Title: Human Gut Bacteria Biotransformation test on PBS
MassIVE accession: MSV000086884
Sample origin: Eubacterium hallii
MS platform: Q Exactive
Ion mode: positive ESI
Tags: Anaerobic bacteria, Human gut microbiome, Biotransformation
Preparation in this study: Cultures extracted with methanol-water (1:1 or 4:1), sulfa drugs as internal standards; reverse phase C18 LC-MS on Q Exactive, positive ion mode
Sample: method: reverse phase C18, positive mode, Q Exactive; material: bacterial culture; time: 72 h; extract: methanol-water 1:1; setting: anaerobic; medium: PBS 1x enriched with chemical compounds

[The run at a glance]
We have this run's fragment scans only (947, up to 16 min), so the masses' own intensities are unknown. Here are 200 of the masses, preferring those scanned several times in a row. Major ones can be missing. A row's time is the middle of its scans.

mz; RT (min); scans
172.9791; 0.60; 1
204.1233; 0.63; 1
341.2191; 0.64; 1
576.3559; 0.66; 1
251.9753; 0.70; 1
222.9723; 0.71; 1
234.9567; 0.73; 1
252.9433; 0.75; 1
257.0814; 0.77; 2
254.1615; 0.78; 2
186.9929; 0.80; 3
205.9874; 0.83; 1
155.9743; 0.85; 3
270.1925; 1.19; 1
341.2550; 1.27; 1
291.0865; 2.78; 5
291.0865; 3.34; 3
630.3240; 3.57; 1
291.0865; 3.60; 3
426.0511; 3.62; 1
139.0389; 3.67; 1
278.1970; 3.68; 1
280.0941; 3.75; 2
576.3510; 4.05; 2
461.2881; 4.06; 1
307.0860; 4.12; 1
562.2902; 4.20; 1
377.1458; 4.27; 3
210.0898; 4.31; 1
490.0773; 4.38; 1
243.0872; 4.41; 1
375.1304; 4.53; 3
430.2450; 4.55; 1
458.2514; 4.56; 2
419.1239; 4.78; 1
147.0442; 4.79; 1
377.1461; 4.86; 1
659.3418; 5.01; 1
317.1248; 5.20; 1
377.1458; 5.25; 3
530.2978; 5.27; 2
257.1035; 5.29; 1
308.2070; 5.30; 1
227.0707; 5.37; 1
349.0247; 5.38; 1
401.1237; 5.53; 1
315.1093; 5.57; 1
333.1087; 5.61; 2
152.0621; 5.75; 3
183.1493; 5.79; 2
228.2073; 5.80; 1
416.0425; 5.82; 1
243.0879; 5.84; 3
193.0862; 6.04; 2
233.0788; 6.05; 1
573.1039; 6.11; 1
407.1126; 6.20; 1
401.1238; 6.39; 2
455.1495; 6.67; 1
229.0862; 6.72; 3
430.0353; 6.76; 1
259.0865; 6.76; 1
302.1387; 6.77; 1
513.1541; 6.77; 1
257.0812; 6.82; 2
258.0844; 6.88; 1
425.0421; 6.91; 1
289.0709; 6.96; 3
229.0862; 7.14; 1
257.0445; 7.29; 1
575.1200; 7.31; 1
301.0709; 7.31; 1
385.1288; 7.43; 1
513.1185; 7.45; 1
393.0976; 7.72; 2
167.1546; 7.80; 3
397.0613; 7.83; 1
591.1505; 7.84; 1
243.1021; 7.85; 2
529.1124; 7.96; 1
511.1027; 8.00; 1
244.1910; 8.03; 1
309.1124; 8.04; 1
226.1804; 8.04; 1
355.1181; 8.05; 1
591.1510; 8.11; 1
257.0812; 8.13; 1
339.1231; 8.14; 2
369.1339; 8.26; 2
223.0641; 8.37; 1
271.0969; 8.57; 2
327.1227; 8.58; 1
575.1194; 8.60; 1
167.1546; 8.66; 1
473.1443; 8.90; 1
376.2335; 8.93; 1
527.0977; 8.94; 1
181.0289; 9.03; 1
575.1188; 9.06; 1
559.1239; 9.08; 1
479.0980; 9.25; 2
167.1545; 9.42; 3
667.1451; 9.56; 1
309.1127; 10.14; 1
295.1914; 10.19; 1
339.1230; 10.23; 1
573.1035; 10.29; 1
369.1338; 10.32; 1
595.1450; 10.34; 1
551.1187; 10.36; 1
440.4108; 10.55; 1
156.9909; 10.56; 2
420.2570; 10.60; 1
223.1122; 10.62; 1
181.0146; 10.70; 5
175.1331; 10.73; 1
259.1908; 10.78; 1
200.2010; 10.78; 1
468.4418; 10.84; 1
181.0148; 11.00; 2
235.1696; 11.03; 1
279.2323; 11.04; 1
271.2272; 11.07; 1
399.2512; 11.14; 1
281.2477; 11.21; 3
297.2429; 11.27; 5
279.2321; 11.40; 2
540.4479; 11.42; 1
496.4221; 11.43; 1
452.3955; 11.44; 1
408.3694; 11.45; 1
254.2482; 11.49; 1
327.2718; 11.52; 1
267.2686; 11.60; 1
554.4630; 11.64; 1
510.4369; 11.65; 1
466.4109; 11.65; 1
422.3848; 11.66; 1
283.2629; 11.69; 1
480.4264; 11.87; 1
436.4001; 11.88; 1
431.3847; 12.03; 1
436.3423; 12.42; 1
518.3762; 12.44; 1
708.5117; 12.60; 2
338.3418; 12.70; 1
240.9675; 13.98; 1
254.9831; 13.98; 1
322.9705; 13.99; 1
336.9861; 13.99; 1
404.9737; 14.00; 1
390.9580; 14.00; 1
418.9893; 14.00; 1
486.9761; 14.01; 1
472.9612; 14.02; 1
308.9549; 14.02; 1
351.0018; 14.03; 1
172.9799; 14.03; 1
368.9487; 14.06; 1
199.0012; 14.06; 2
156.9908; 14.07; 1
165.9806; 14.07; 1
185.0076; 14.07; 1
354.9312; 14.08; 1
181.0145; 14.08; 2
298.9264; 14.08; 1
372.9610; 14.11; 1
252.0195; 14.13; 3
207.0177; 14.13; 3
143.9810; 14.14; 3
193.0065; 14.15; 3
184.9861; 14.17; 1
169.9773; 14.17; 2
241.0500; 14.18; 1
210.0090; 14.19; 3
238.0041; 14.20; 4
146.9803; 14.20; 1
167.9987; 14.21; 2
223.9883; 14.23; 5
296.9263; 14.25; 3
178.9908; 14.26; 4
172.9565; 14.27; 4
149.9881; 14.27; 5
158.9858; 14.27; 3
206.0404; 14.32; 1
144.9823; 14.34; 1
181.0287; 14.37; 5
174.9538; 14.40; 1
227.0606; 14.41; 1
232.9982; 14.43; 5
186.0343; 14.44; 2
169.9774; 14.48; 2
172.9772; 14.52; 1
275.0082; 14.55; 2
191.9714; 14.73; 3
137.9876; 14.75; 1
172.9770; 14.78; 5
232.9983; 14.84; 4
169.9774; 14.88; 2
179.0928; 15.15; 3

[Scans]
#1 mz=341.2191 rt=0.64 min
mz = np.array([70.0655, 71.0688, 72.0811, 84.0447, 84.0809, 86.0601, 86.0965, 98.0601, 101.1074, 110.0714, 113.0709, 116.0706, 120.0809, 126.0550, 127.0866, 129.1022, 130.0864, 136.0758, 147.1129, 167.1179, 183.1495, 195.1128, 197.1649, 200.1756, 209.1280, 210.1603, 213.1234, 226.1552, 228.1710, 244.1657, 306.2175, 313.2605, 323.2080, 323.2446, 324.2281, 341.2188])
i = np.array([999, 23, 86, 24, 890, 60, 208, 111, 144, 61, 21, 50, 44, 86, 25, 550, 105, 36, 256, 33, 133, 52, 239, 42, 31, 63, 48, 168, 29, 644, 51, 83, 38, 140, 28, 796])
C16H28N4O4, [M+H]+: prolylprolyllysine or an isomer (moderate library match). NCCCCC(NC(=O)C1CCCN1C(=O)C1CCCN1)C(=O)O. Compound class: Polypeptides.
Assigned peaks: 341.2188 = precursor; 323.2080 = C16H27N4O3+ loss of H2O; 244.1657 = C11H22N3O3+ loss of C5H7NO; 226.1552 = C11H20N3O2+; 213.1234 = C10H17N2O3+; 209.1280 = C11H17N2O2+; 195.1128 = C10H15N2O2+; 167.1179 = C9H15N2O+; 147.1129 = C6H15N2O2+; 130.0864 = C6H12NO2+; 129.1022 = C6H13N2O+; 126.0550 = C6H8NO2+; 116.0706 = C5H10NO2+; 110.0714 = C5H8N3+; 101.1074 = C5H13N2+; 98.0601 = C5H8NO+; 84.0809 = C5H10N+; 70.0655 = C4H8N+

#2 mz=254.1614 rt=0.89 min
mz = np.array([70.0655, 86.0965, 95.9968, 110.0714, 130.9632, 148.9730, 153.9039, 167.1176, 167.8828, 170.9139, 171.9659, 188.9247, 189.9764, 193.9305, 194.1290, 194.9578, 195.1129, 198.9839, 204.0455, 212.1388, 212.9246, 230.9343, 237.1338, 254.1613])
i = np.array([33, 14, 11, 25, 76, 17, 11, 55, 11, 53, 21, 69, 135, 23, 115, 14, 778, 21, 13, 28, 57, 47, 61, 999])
Tentatively Verpacamide A, NC(N)=NCCCC1NC(=O)C2CCCN2C1=O or a related isomer (C11H19N5O2, [M+H]+). (p = 0.69). Class: Carboxylic acids and derivatives.
Assigned peaks: 254.1613 = precursor; 237.1338 = C11H17N4O2+ loss of NH3; 195.1129 = C10H15N2O2+ loss of CH5N3; 194.1290 = C10H16N3O+ loss of CH4N2O; 167.1176 = C9H15N2O+ loss of C2H5N3O; 70.0655 = C4H8N+

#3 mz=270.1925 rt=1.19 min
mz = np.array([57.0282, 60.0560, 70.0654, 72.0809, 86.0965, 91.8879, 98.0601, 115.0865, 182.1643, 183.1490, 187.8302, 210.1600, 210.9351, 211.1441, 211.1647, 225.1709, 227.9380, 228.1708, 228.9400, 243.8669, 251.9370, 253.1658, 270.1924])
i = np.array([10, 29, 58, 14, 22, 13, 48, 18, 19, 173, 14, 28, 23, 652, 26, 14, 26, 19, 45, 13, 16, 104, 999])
Tentatively cyclo(L-Leu-Arg), CC(C)CC1NC(=O)C(CCCNC(=N)N)NC1=O or a related isomer (C12H23N5O2, [M+H]+). (p = 0.52). Class: Carboxylic acids and derivatives.
Ranked candidates for C12H23N5O2 [M+H]+: cyclo(L-Leu-Arg), CC(C)CC1NC(=O)C(CCCNC(=N)N)NC1=O, p=0.38; CCC(C)C1NC(=O)C(CCCNC(=N)N)NC1=O (in silico), p=0.07; other, p=0.55
Assigned peaks: 270.1924 = precursor; 253.1658 = C12H21N4O2+ loss of NH3; 211.1441 = C11H19N2O2+ loss of CH5N3; 210.1600 = C11H20N3O+ loss of CH4N2O; 183.1490 = C10H19N2O+ loss of C2H5N3O; 98.0601 = C5H8NO+; 70.0654 = C4H8N+

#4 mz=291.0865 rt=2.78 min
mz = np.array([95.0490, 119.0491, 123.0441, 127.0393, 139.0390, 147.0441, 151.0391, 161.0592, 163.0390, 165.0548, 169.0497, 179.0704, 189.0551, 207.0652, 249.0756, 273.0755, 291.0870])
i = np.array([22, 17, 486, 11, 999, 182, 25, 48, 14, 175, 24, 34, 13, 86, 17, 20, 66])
Putatively epicatechin (C15H14O6, [M+H]+): Oc1cc(O)c2c(c1)OC(c1ccc(O)c(O)c1)C(O)C2 Alternative with the same formula: 3`,4,4`,5,7-Pentahydroxyflavan (Oc1cc(O)c2c(c1)OC(c1ccc(O)c(O)c1)CC2O). Class: Phenylpropanoids and polyketides / Flavonoids.
Assigned peaks: 291.0870 = precursor; 273.0755 = C15H13O5+ loss of H2O; 249.0756 = C13H13O5+ loss of C2H2O; 207.0652 = C11H11O4+ loss of C4H4O2; 189.0551 = C11H9O3+; 179.0704 = C10H11O3+; 169.0497 = C8H9O4+; 165.0548 = C9H9O3+; 163.0390 = C9H7O3+; 161.0592 = C10H9O2+; 151.0391 = C8H7O3+; 147.0441 = C9H7O2+; 139.0390 = C7H7O3+; 123.0441 = C7H7O2+; 119.0491 = C8H7O+; 95.0490 = C6H7O+

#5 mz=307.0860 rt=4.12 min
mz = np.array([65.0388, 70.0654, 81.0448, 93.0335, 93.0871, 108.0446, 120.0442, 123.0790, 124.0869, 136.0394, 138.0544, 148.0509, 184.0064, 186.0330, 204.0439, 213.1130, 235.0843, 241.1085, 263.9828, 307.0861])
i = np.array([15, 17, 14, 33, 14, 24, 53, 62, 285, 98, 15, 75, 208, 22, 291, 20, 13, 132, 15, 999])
Likely Cc1cc(C)nc(NS(=O)(=O)c2ccc(NC=O)cc2)n1 (C13H14N4O3S, [M+H]+). (p = 0.73). Class: Benzene and substituted derivatives.
Ranked candidates for C13H14N4O3S [M+H]+: Cc1cc(C)nc(NS(=O)(=O)c2ccc(NC=O)cc2)n1, p=0.73; other, p=0.27
Assigned peaks: 307.0861 = precursor; 241.1085 = C13H13N4O+ loss of H2O2S; 213.1130 = C12H13N4+ loss of CH2O3S; 204.0439 = C6H10N3O3S+; 186.0330 = C6H8N3O2S+ (piece *S(=O)(=O)Nc1nc(C)cc(C)n1); 184.0064 = C7H6NO3S+ (piece *S(=O)(=O)c1ccc(NC=O)cc1); 148.0509 = C7H6N3O+; 138.0544 = C7H8NO2+; 136.0394 = C7H6NO2+; 124.0869 = C6H10N3+ (piece *Nc1nc(C)cc(C)n1); 123.0790 = C6H9N3+•; 120.0442 = C7H6NO+ (piece *c1ccc(NC=O)cc1); 108.0446 = C6H6NO+; 93.0335 = C6H5O+; 81.0448 = C4H5N2+; 70.0654 = C4H8N+; 65.0388 = C5H5+

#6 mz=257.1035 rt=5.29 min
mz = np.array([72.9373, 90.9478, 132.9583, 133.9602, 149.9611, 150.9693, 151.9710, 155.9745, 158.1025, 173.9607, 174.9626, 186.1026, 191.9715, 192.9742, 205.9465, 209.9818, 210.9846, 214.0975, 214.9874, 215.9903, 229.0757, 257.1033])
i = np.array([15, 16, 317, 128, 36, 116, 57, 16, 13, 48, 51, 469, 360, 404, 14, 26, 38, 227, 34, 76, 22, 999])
Likely Lumiflavin, Cc1cc2nc3c(O)nc(=O)nc-3n(C)c2cc1C (C13H12N4O2, [M+H]+).

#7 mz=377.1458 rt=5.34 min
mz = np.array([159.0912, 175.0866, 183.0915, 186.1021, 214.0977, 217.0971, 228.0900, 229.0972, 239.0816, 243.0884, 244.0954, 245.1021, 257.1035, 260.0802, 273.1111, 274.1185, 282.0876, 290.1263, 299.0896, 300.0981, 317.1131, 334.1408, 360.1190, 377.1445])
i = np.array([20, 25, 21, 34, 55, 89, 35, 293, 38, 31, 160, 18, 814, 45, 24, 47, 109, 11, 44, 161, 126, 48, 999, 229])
Likely Riboflavin, Cc1cc2nc3c(=O)[nH]c(=O)nc-3n(CC(O)C(O)C(O)CO)c2cc1C (C17H20N4O6, [M+H]+). (p = 0.83). Class: Pteridines and derivatives.
Ranked candidates for C17H20N4O6 [M+H]+: Riboflavin, Cc1cc2nc3c(=O)[nH]c(=O)nc-3n(CC(O)C(O)C(O)CO)c2cc1C, p=0.83; other, p=0.17
Assigned peaks: 377.1445 = precursor; 360.1190 = C17H18N3O6+ loss of NH3; 334.1408 = C16H20N3O5+ loss of HNCO; 317.1131 = C16H17N2O5+ loss of CH4N2O; 300.0981 = C15H14N3O4+ loss of C2H7NO2; 282.0876 = C15H12N3O3+; 274.1185 = C14H16N3O3+; 257.1035 = C13H13N4O2+ (piece *Cn1c2nc(=O)[nH]c(=O)c-2nc2cc(C)c(C)cc21); 244.0954 = C12H12N4O2+•; 229.0972 = C13H13N2O2+; 217.0971 = C12H13N2O2+; 214.0977 = C12H12N3O+

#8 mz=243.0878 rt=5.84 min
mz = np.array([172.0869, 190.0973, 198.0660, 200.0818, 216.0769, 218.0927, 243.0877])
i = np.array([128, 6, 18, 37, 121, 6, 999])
Neutral formula C12H10N4O2 ([M+H]+); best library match lumichrome, SMILES Cc1cc2nc3nc(O)nc(O)c3nc2cc1C. Compound class: Pteridines and derivatives.
Assigned peaks: 243.0877 = precursor; 216.0769 = C11H10N3O2+ loss of HCN; 200.0818 = C11H10N3O+ loss of HNCO; 198.0660 = C11H8N3O+ loss of CH3NO; 172.0869 = C10H10N3+ loss of C2HNO2

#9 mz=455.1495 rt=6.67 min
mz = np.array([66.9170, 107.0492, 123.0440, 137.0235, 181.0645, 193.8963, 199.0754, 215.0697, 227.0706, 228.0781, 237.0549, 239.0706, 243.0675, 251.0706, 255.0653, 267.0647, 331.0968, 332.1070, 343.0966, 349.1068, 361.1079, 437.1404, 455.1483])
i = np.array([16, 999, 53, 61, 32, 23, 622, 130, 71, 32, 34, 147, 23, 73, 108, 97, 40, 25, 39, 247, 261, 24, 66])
epsilon-viniferin, C28H22O6, [M+H]+, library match (level 2). SMILES Oc1ccc(C=Cc2cc(O)cc3c2C(c2cc(O)cc(O)c2)C(c2ccc(O)cc2)O3)cc1. Class: Phenylpropanoids and polyketides / 2-arylbenzofuran flavonoids.
Assigned peaks: 455.1483 = precursor; 361.1079 = C22H17O5+ loss of C6H6O; 349.1068 = C21H17O5+; 343.0966 = C22H15O4+; 267.0647 = C16H11O4+; 255.0653 = C15H11O4+; 251.0706 = C16H11O3+; 239.0706 = C15H11O3+; 227.0706 = C14H11O3+; 215.0697 = C13H11O3+; 199.0754 = C13H11O2+; 137.0235 = C7H5O3+; 123.0440 = C7H7O2+; 107.0492 = C7H7O+

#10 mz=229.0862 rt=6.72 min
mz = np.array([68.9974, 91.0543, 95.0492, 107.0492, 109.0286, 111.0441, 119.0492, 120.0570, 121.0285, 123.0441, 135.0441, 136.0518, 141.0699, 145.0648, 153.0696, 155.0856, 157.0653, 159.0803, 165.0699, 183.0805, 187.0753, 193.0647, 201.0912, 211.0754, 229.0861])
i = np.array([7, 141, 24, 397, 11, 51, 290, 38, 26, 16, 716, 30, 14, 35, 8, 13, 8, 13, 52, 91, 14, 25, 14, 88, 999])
Likely O=C1C=C(C=Cc2ccc(O)cc2)C=C(O)C1 (C14H12O3, [M+H]+). (p = 0.75). Class: Stilbenes.
Ranked candidates for C14H12O3 [M+H]+: O=C1C=C(C=Cc2ccc(O)cc2)C=C(O)C1, p=0.75; other, p=0.25
Assigned peaks: 229.0861 = precursor; 211.0754 = C14H11O2+ loss of H2O; 183.0805 = C13H11O+ loss of CH2O2; 165.0699 = C13H9+ loss of CH2O2 + H2O; 145.0648 = C10H9O+ loss of C4H4O2; 135.0441 = C8H7O2+ (piece *C=CC1=CC(=O)CC(O)=C1); 119.0492 = C8H7O+ (piece *C=Cc1ccc(O)cc1); 111.0441 = C6H7O2+ (piece *C1=CC(=O)CC(O)=C1); 107.0492 = C7H7O+; 91.0543 = C7H7+ benzyl/tropylium

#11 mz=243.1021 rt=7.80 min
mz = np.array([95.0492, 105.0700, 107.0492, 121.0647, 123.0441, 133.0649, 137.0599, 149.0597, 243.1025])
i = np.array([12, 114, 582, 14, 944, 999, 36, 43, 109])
[M+H]+, C15H14O3, c12ccc(O)cc1OCC(c1ccc(O)cc1)C2, Equol [level 2]. (Phenylpropanoids and polyketides > Isoflavonoids).
Assigned peaks: 243.1025 = precursor; 149.0597 = C9H9O2+ (piece *C1COc2cc(O)ccc2C1); 137.0599 = C8H9O2+; 133.0649 = C9H9O+; 123.0441 = C7H7O2+; 121.0647 = C8H9O+; 107.0492 = C7H7O+ hydroxybenzyl; 105.0700 = C8H9+; 95.0492 = C6H7O+ (piece *c1ccc(O)cc1)

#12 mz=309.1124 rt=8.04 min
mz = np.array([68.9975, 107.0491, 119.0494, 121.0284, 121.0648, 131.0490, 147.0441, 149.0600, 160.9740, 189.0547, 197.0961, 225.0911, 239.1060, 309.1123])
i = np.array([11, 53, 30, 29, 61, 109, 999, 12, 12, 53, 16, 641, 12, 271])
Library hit: Bisdemethoxycurcumin; C19H16O4; [M+H]+; c1cc(O)ccc1C=CC(=O)CC(=O)C=Cc1ccc(O)cc1. The spectrum does not separate it from 5-hydroxy-1,7-bis(4-hydroxyphenyl)hepta-1,4,6-trien-3-one (O=C(C=Cc1ccc(O)cc1)C=C(O)C=Cc1ccc(O)cc1). (Phenylpropanoids and polyketides / Diarylheptanoids).
Assigned peaks: 309.1123 = precursor; 239.1060 = C16H15O2+ loss of C3H2O2; 225.0911 = C15H13O2+ loss of C4H4O2; 197.0961 = C14H13O+; 189.0547 = C11H9O3+; 149.0600 = C9H9O2+; 147.0441 = C9H7O2+; 131.0490 = C9H7O+; 121.0648 = C8H9O+; 121.0284 = C7H5O2+; 119.0494 = C8H7O+; 107.0491 = C7H7O+; 68.9975 = C3HO2+

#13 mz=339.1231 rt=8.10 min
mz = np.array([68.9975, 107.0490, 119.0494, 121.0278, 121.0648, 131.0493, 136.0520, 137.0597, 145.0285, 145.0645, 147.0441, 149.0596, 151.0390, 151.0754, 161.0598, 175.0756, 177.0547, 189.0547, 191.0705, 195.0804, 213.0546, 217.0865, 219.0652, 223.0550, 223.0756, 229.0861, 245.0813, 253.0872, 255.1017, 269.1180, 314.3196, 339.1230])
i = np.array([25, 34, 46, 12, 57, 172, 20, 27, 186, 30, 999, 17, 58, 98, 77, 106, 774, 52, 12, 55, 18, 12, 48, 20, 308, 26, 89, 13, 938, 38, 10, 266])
Putatively Demethoxycurcumin (C20H18O5, [M+H]+): COc1cc(C=CC(=O)CC(=O)C=Cc2ccc(O)cc2)ccc1O. Class: Phenylpropanoids and polyketides / Diarylheptanoids.
Assigned peaks: 339.1230 = precursor; 269.1180 = C17H17O3+ loss of C3H2O2; 255.1017 = C16H15O3+ loss of C4H4O2; 229.0861 = C14H13O3+; 223.0756 = C15H11O2+; 219.0652 = C12H11O4+ (piece *C(=O)CC(=O)C=Cc1ccc(O)c(OC)c1); 213.0546 = C13H9O3+; 195.0804 = C14H11O+; 189.0547 = C11H9O3+; 177.0547 = C10H9O3+ feruloyl acylium; 175.0756 = C11H11O2+; 161.0598 = C10H9O2+ (piece *CC(=O)C=Cc1ccc(O)cc1); 151.0754 = C9H11O2+; 151.0390 = C8H7O3+; 149.0596 = C9H9O2+; 147.0441 = C9H7O2+ coumaroyl acylium; 145.0645 = C10H9O+; 145.0285 = C9H5O2+; 137.0597 = C8H9O2+; 131.0493 = C9H7O+; 121.0648 = C8H9O+ (piece *C=Cc1ccc(O)cc1); 121.0278 = C7H5O2+; 119.0494 = C8H7O+ (piece *C=Cc1ccc(O)cc1); 107.0490 = C7H7O+; 68.9975 = C3HO2+

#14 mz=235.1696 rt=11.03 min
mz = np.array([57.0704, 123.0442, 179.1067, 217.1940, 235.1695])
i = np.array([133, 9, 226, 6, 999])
Likely 3,5-Ditert-butyl-4-hydroxybenzaldehyde, CC(C)(C)c1cc(C=O)cc(C(C)(C)C)c1O (C15H22O2, [M+H]+). (p = 0.88).
Ranked candidates for C15H22O2 [M+H]+: 3,5-Ditert-butyl-4-hydroxybenzaldehyde, CC(C)(C)c1cc(C=O)cc(C(C)(C)C)c1O, p=0.88; 3,5-Di-tert-butylsalicylaldehyde, CC(C)(C)c1cc(C=O)c(O)c(C(C)(C)C)c1, p=0.06; other, p=0.06
Assigned peaks: 235.1695 = precursor; 179.1067 = C11H15O2+ (piece *c1cc(C=O)cc(C(C)(C)C)c1O); 57.0704 = C4H9+ (piece *C(C)(C)C)

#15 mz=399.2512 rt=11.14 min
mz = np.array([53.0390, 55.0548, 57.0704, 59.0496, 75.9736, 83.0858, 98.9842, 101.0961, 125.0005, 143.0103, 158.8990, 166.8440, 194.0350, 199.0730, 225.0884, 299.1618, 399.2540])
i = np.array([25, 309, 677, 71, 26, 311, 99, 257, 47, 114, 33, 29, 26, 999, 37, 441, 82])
Tri(butoxyethyl)phosphate, CCCCOCCOP(=O)(OCCOCCCC)OCCOCCCC; C18H39O7P, [M+H]+. No standard was run. (p = 0.97). Class: Organic phosphoric acids and derivatives.
Ranked candidates for C18H39O7P [M+H]+: Tri(butoxyethyl)phosphate, CCCCOCCOP(=O)(OCCOCCCC)OCCOCCCC, p=0.97; other, p=0.03
Assigned peaks: 399.2540 = precursor; 299.1618 = C12H28O6P+ (piece *OP(=O)(OCCOCCCC)OCCOCCCC); 199.0730 = C6H16O5P+; 143.0103 = C2H8O5P+; 125.0005 = C2H6O4P+; 101.0961 = C6H13O+ (piece *CCOCCCC); 98.9842 = H4O4P+; 83.0858 = C6H11+; 59.0496 = C3H7O+; 57.0704 = C4H9+ (piece *CCCC); 55.0548 = C4H7+

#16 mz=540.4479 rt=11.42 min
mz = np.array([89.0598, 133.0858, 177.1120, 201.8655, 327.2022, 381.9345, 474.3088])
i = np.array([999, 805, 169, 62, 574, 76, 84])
Tentatively CCCCCCCCCCCCCCOCCOCCOCCOCCOCCOCCOCCO or a related isomer (C28H58O8, [M+NH4]+). (p = 0.60). Class: Organooxygen compounds.
Assigned peaks: 327.2022 = C14H31O8+

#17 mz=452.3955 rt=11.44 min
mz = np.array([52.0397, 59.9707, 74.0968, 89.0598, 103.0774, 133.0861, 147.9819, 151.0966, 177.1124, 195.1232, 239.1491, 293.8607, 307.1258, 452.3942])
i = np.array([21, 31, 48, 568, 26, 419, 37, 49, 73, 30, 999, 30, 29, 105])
[M+NH4]+ of C24H50O6; probably CCCCCCCCCCCCCCOCCOCCOCCOCCOCCO or a near isomer. (p = 0.74). Class: Organooxygen compounds.
Assigned peaks: 452.3942 = precursor; 239.1491 = C10H23O6+; 151.0966 = C6H15O4+

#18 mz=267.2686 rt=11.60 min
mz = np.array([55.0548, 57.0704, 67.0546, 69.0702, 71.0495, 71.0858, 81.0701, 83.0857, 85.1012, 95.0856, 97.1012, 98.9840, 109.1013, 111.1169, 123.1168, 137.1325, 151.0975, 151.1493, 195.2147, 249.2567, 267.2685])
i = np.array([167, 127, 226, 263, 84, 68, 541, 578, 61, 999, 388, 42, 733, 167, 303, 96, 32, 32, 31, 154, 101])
Tentatively the lipid FOH 18:2 (C18H34O, [M+H]+). (p = 0.53).
Assigned peaks: 267.2685 = precursor; 137.1325 = C10H17+; 123.1168 = C9H15+; 111.1169 = C8H15+; 109.1013 = C8H13+; 97.1012 = C7H13+; 95.0856 = C7H11+; 85.1012 = C6H13+; 83.0857 = C6H11+; 81.0701 = C6H9+; 71.0858 = C5H11+; 71.0495 = C4H7O+; 69.0702 = C5H9+; 67.0546 = C5H7+; 57.0704 = C4H9+; 55.0548 = C4H7+

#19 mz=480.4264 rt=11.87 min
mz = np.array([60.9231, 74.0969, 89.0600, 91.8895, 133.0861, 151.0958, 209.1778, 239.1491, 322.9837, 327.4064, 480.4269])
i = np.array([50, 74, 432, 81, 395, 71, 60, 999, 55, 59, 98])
Tentatively 2-[2-[2-[2-(2-hexadecoxyethoxy)ethoxy]ethoxy]ethoxy]ethanol, CCCCCCCCCCCCCCCCOCCOCCOCCOCCOCCO or a related isomer (C26H54O6, [M+NH4]+). (p = 0.54). Class: Organooxygen compounds.
Assigned peaks: 480.4269 = precursor; 239.1491 = C10H23O6+; 151.0958 = C6H15O4+

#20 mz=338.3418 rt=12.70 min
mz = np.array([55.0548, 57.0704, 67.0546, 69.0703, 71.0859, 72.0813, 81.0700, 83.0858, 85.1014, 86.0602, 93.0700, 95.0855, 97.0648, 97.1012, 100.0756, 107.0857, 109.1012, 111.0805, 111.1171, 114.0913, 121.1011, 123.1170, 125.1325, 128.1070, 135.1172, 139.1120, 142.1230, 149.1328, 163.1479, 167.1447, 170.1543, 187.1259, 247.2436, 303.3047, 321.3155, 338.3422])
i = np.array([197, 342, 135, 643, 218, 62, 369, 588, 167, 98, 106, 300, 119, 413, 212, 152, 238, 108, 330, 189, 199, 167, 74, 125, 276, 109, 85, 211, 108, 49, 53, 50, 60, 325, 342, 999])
Lipid FA 22:1 amide (C22H43NO, [M+H]+), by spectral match. (fatty acid amide).
Assigned peaks: 338.3422 = precursor; 321.3155 = C22H41O+ loss of NH3; 303.3047 = C22H39+ loss of H2O + NH3; 170.1543 = C10H20NO+; 163.1479 = C12H19+; 149.1328 = C11H17+; 142.1230 = C8H16NO+; 139.1120 = C9H15O+; 135.1172 = C10H15+; 128.1070 = C7H14NO+; 125.1325 = C9H17+; 123.1170 = C9H15+; 121.1011 = C9H13+; 114.0913 = C6H12NO+; 111.1171 = C8H15+; 111.0805 = C7H11O+; 109.1012 = C8H13+; 107.0857 = C8H11+; 100.0756 = C5H10NO+; 97.1012 = C7H13+; 97.0648 = C6H9O+; 95.0855 = C7H11+; 93.0700 = C7H9+; 86.0602 = C4H8NO+; 85.1014 = C6H13+; 83.0858 = C6H11+; 81.0700 = C6H9+; 71.0859 = C5H11+; 69.0703 = C5H9+; 67.0546 = C5H7+; 57.0704 = C4H9+; 55.0548 = C4H7+

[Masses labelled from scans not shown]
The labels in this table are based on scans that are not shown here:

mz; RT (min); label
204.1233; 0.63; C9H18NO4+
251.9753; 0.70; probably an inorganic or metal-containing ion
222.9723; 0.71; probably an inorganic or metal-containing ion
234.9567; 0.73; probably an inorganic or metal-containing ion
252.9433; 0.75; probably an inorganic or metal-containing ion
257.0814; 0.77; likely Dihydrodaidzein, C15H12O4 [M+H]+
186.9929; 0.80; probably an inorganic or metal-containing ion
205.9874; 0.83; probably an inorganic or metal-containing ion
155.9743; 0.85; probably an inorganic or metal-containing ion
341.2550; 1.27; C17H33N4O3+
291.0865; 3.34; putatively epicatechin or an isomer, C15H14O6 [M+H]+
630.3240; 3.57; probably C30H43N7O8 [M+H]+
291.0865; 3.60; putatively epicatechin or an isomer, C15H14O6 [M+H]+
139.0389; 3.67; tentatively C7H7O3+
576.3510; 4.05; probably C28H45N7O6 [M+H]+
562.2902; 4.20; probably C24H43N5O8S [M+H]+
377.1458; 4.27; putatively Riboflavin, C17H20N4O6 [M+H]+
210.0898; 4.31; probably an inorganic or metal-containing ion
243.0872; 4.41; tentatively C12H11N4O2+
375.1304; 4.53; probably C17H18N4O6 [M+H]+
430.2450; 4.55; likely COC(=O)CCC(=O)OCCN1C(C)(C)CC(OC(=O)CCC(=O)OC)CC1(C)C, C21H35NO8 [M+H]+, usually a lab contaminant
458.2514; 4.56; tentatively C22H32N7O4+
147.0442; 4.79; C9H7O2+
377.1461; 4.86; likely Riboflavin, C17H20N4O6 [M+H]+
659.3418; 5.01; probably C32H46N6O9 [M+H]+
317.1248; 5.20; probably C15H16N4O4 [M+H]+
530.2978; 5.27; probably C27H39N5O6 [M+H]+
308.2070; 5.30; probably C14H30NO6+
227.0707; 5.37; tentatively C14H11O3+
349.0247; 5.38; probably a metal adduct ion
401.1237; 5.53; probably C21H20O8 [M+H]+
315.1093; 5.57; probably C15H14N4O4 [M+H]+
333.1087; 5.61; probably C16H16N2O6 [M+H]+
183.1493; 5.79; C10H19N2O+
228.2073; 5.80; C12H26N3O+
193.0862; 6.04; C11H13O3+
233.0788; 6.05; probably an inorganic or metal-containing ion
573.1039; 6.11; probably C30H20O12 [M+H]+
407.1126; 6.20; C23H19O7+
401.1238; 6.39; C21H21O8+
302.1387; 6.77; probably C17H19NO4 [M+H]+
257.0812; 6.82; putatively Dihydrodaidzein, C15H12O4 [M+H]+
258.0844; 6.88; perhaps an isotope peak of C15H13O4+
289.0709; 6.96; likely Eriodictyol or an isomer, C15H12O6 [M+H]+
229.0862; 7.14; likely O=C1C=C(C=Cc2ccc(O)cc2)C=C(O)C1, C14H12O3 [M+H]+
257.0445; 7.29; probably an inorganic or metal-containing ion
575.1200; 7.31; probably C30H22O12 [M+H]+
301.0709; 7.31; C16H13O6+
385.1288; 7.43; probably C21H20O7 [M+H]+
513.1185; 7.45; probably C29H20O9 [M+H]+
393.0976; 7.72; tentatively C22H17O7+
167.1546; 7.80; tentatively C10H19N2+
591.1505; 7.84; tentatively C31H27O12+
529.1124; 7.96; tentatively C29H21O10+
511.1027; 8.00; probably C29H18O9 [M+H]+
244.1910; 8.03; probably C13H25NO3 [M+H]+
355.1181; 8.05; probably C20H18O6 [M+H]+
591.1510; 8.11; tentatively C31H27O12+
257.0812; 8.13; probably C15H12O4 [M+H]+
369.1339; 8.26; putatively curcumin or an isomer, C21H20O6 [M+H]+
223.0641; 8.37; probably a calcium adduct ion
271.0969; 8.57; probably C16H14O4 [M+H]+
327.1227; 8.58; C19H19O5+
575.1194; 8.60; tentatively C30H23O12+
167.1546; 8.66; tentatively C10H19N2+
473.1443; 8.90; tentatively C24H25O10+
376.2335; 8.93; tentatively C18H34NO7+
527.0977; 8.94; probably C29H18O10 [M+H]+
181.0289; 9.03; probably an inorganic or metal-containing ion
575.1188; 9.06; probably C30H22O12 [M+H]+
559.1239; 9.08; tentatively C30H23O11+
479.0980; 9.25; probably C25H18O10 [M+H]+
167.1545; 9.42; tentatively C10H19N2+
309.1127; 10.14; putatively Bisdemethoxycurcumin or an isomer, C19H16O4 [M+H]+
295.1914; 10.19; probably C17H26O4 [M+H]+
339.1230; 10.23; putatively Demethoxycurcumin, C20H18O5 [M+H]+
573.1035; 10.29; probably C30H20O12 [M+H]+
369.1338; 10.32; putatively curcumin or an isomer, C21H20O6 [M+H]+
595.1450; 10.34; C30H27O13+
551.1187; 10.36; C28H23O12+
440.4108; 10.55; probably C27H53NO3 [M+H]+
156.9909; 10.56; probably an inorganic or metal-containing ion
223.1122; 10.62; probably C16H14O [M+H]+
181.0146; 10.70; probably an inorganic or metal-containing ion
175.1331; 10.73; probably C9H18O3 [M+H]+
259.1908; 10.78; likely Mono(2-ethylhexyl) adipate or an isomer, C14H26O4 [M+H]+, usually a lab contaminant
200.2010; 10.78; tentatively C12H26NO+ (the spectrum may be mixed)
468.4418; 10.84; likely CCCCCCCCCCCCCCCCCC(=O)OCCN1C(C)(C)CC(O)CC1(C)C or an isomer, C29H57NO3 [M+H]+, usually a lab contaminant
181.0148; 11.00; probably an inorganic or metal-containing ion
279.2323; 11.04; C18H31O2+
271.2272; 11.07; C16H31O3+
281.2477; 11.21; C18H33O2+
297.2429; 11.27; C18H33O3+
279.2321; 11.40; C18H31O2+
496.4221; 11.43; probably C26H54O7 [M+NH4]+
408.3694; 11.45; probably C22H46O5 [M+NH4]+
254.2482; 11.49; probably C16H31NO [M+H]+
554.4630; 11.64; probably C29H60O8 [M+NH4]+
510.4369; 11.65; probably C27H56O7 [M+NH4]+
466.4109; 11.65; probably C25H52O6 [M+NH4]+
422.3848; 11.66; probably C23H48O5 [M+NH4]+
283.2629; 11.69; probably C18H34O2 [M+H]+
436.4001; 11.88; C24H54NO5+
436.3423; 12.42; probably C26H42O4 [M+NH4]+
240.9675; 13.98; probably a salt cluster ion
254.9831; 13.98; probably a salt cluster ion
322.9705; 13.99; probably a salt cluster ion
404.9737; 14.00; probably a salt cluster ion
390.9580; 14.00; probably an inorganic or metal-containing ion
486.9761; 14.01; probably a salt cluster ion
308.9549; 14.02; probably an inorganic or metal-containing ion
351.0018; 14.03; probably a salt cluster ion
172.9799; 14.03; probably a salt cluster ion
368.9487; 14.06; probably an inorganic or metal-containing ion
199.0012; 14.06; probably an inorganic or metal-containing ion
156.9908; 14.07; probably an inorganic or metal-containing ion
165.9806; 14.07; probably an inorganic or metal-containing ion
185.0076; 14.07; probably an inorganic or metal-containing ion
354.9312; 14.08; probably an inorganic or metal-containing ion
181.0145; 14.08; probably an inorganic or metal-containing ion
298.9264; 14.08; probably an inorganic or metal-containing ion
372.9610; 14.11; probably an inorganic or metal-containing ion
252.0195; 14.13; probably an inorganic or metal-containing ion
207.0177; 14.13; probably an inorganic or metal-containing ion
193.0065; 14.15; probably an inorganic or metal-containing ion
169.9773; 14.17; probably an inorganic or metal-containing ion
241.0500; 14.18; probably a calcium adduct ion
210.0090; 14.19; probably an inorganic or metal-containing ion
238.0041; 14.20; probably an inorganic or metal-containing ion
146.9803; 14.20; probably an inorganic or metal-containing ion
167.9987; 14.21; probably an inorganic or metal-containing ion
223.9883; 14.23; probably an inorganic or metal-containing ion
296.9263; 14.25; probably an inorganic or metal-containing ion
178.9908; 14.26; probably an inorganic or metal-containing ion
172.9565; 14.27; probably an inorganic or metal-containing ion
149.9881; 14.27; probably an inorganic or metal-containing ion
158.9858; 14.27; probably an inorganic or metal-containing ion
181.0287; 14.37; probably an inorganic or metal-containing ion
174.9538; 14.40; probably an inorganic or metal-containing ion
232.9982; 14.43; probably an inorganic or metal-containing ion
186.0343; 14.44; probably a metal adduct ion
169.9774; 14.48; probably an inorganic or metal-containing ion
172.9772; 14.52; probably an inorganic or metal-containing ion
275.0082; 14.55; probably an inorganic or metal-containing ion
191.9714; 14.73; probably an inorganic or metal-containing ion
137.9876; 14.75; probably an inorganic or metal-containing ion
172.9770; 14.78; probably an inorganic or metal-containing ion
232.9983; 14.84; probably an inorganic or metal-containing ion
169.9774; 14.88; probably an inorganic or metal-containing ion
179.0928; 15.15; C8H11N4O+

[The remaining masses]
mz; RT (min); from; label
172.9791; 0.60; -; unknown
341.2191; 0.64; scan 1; tentatively prolylprolyllysine or an isomer, C16H28N4O4 [M+H]+
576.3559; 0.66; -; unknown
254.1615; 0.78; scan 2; tentatively Verpacamide A or an isomer, C11H19N5O2 [M+H]+
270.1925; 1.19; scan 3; tentatively cyclo(L-Leu-Arg) or an isomer, C12H23N5O2 [M+H]+
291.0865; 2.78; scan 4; putatively epicatechin or an isomer, C15H14O6 [M+H]+
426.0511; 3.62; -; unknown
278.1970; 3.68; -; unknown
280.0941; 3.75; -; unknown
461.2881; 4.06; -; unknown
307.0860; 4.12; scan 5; likely Cc1cc(C)nc(NS(=O)(=O)c2ccc(NC=O)cc2)n1, C13H14N4O3S [M+H]+
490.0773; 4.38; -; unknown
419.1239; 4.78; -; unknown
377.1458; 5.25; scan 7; likely Riboflavin, C17H20N4O6 [M+H]+
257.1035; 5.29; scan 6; likely Lumiflavin, C13H12N4O2 [M+H]+
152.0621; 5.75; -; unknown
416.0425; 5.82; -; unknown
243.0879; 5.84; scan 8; putatively lumichrome, C12H10N4O2 [M+H]+
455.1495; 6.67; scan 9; putatively epsilon-viniferin, C28H22O6 [M+H]+
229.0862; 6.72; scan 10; likely O=C1C=C(C=Cc2ccc(O)cc2)C=C(O)C1, C14H12O3 [M+H]+
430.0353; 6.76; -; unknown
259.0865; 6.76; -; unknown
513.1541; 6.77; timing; probably [2M+H]+ of the molecule that gives 257.0812 (putatively Dihydrodaidzein)
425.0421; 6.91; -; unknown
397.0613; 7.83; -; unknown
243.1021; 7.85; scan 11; putatively Equol, C15H14O3 [M+H]+
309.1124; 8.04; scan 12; putatively Bisdemethoxycurcumin or an isomer, C19H16O4 [M+H]+
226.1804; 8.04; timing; probably [M+H-H2O]+ of the molecule that gives 244.1910 (C13H25NO3)
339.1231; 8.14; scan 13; putatively Demethoxycurcumin, C20H18O5 [M+H]+
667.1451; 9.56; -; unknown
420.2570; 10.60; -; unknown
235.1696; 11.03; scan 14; likely 3,5-Ditert-butyl-4-hydroxybenzaldehyde, C15H22O2 [M+H]+, usually a lab contaminant
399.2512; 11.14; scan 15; Tri(butoxyethyl)phosphate, C18H39O7P [M+H]+, usually a lab contaminant
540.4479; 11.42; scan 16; tentatively CCCCCCCCCCCCCCOCCOCCOCCOCCOCCOCCOCCO or an isomer, C28H58O8 [M+NH4]+, usually a lab contaminant
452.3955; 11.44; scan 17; likely CCCCCCCCCCCCCCOCCOCCOCCOCCOCCO or an isomer, C24H50O6 [M+NH4]+, usually a lab contaminant
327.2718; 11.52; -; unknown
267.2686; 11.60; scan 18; tentatively FOH 18:2, C18H34O [M+H]+
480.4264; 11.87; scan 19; tentatively 2-[2-[2-[2-(2-hexadecoxyethoxy)ethoxy]ethoxy]ethoxy]ethanol or an isomer, C26H54O6 [M+NH4]+, usually a lab contaminant
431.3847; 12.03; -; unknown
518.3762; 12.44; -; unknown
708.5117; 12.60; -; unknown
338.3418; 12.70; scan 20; putatively FA 22:1 amide, C22H43NO [M+H]+, usually a lab contaminant
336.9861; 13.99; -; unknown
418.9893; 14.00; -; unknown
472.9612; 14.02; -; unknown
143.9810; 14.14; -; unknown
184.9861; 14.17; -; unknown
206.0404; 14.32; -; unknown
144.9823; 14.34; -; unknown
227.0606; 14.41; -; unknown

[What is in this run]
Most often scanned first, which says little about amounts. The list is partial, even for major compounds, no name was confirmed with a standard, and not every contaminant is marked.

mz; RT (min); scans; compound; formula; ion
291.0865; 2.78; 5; putatively epicatechin or an isomer; C15H14O6; [M+H]+
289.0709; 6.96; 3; likely Eriodictyol or an isomer; C15H12O6; [M+H]+
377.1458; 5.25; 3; likely Riboflavin; C17H20N4O6; [M+H]+
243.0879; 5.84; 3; putatively lumichrome; C12H10N4O2; [M+H]+
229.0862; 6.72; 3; likely O=C1C=C(C=Cc2ccc(O)cc2)C=C(O)C1; C14H12O3; [M+H]+
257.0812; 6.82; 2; putatively Dihydrodaidzein; C15H12O4; [M+H]+
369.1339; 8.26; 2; putatively curcumin or an isomer; C21H20O6; [M+H]+
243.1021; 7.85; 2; putatively Equol; C15H14O3; [M+H]+
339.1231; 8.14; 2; putatively Demethoxycurcumin; C20H18O5; [M+H]+
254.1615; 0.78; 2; tentatively Verpacamide A or an isomer; C11H19N5O2; [M+H]+
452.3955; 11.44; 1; likely CCCCCCCCCCCCCCOCCOCCOCCOCCOCCO or an isomer, usually a lab contaminant; C24H50O6; [M+NH4]+
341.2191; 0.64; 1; tentatively prolylprolyllysine or an isomer; C16H28N4O4; [M+H]+
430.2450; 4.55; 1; likely COC(=O)CCC(=O)OCCN1C(C)(C)CC(OC(=O)CCC(=O)OC)CC1(C)C, usually a lab contaminant; C21H35NO8; [M+H]+
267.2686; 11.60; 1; tentatively FOH 18:2; C18H34O; [M+H]+
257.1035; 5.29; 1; likely Lumiflavin; C13H12N4O2; [M+H]+
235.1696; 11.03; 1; likely 3,5-Ditert-butyl-4-hydroxybenzaldehyde, usually a lab contaminant; C15H22O2; [M+H]+
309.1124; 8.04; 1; putatively Bisdemethoxycurcumin or an isomer; C19H16O4; [M+H]+
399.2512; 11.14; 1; Tri(butoxyethyl)phosphate, usually a lab contaminant; C18H39O7P; [M+H]+
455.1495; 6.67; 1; putatively epsilon-viniferin; C28H22O6; [M+H]+
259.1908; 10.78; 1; likely Mono(2-ethylhexyl) adipate or an isomer, usually a lab contaminant; C14H26O4; [M+H]+
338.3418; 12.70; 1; putatively FA 22:1 amide, usually a lab contaminant; C22H43NO; [M+H]+
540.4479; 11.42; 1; tentatively CCCCCCCCCCCCCCOCCOCCOCCOCCOCCOCCOCCO or an isomer, usually a lab contaminant; C28H58O8; [M+NH4]+
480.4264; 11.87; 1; tentatively 2-[2-[2-[2-(2-hexadecoxyethoxy)ethoxy]ethoxy]ethoxy]ethanol or an isomer, usually a lab contaminant; C26H54O6; [M+NH4]+
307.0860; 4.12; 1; likely Cc1cc(C)nc(NS(=O)(=O)c2ccc(NC=O)cc2)n1; C13H14N4O3S; [M+H]+
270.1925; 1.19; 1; tentatively cyclo(L-Leu-Arg) or an isomer; C12H23N5O2; [M+H]+
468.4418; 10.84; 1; likely CCCCCCCCCCCCCCCCCC(=O)OCCN1C(C)(C)CC(O)CC1(C)C or an isomer, usually a lab contaminant; C29H57NO3; [M+H]+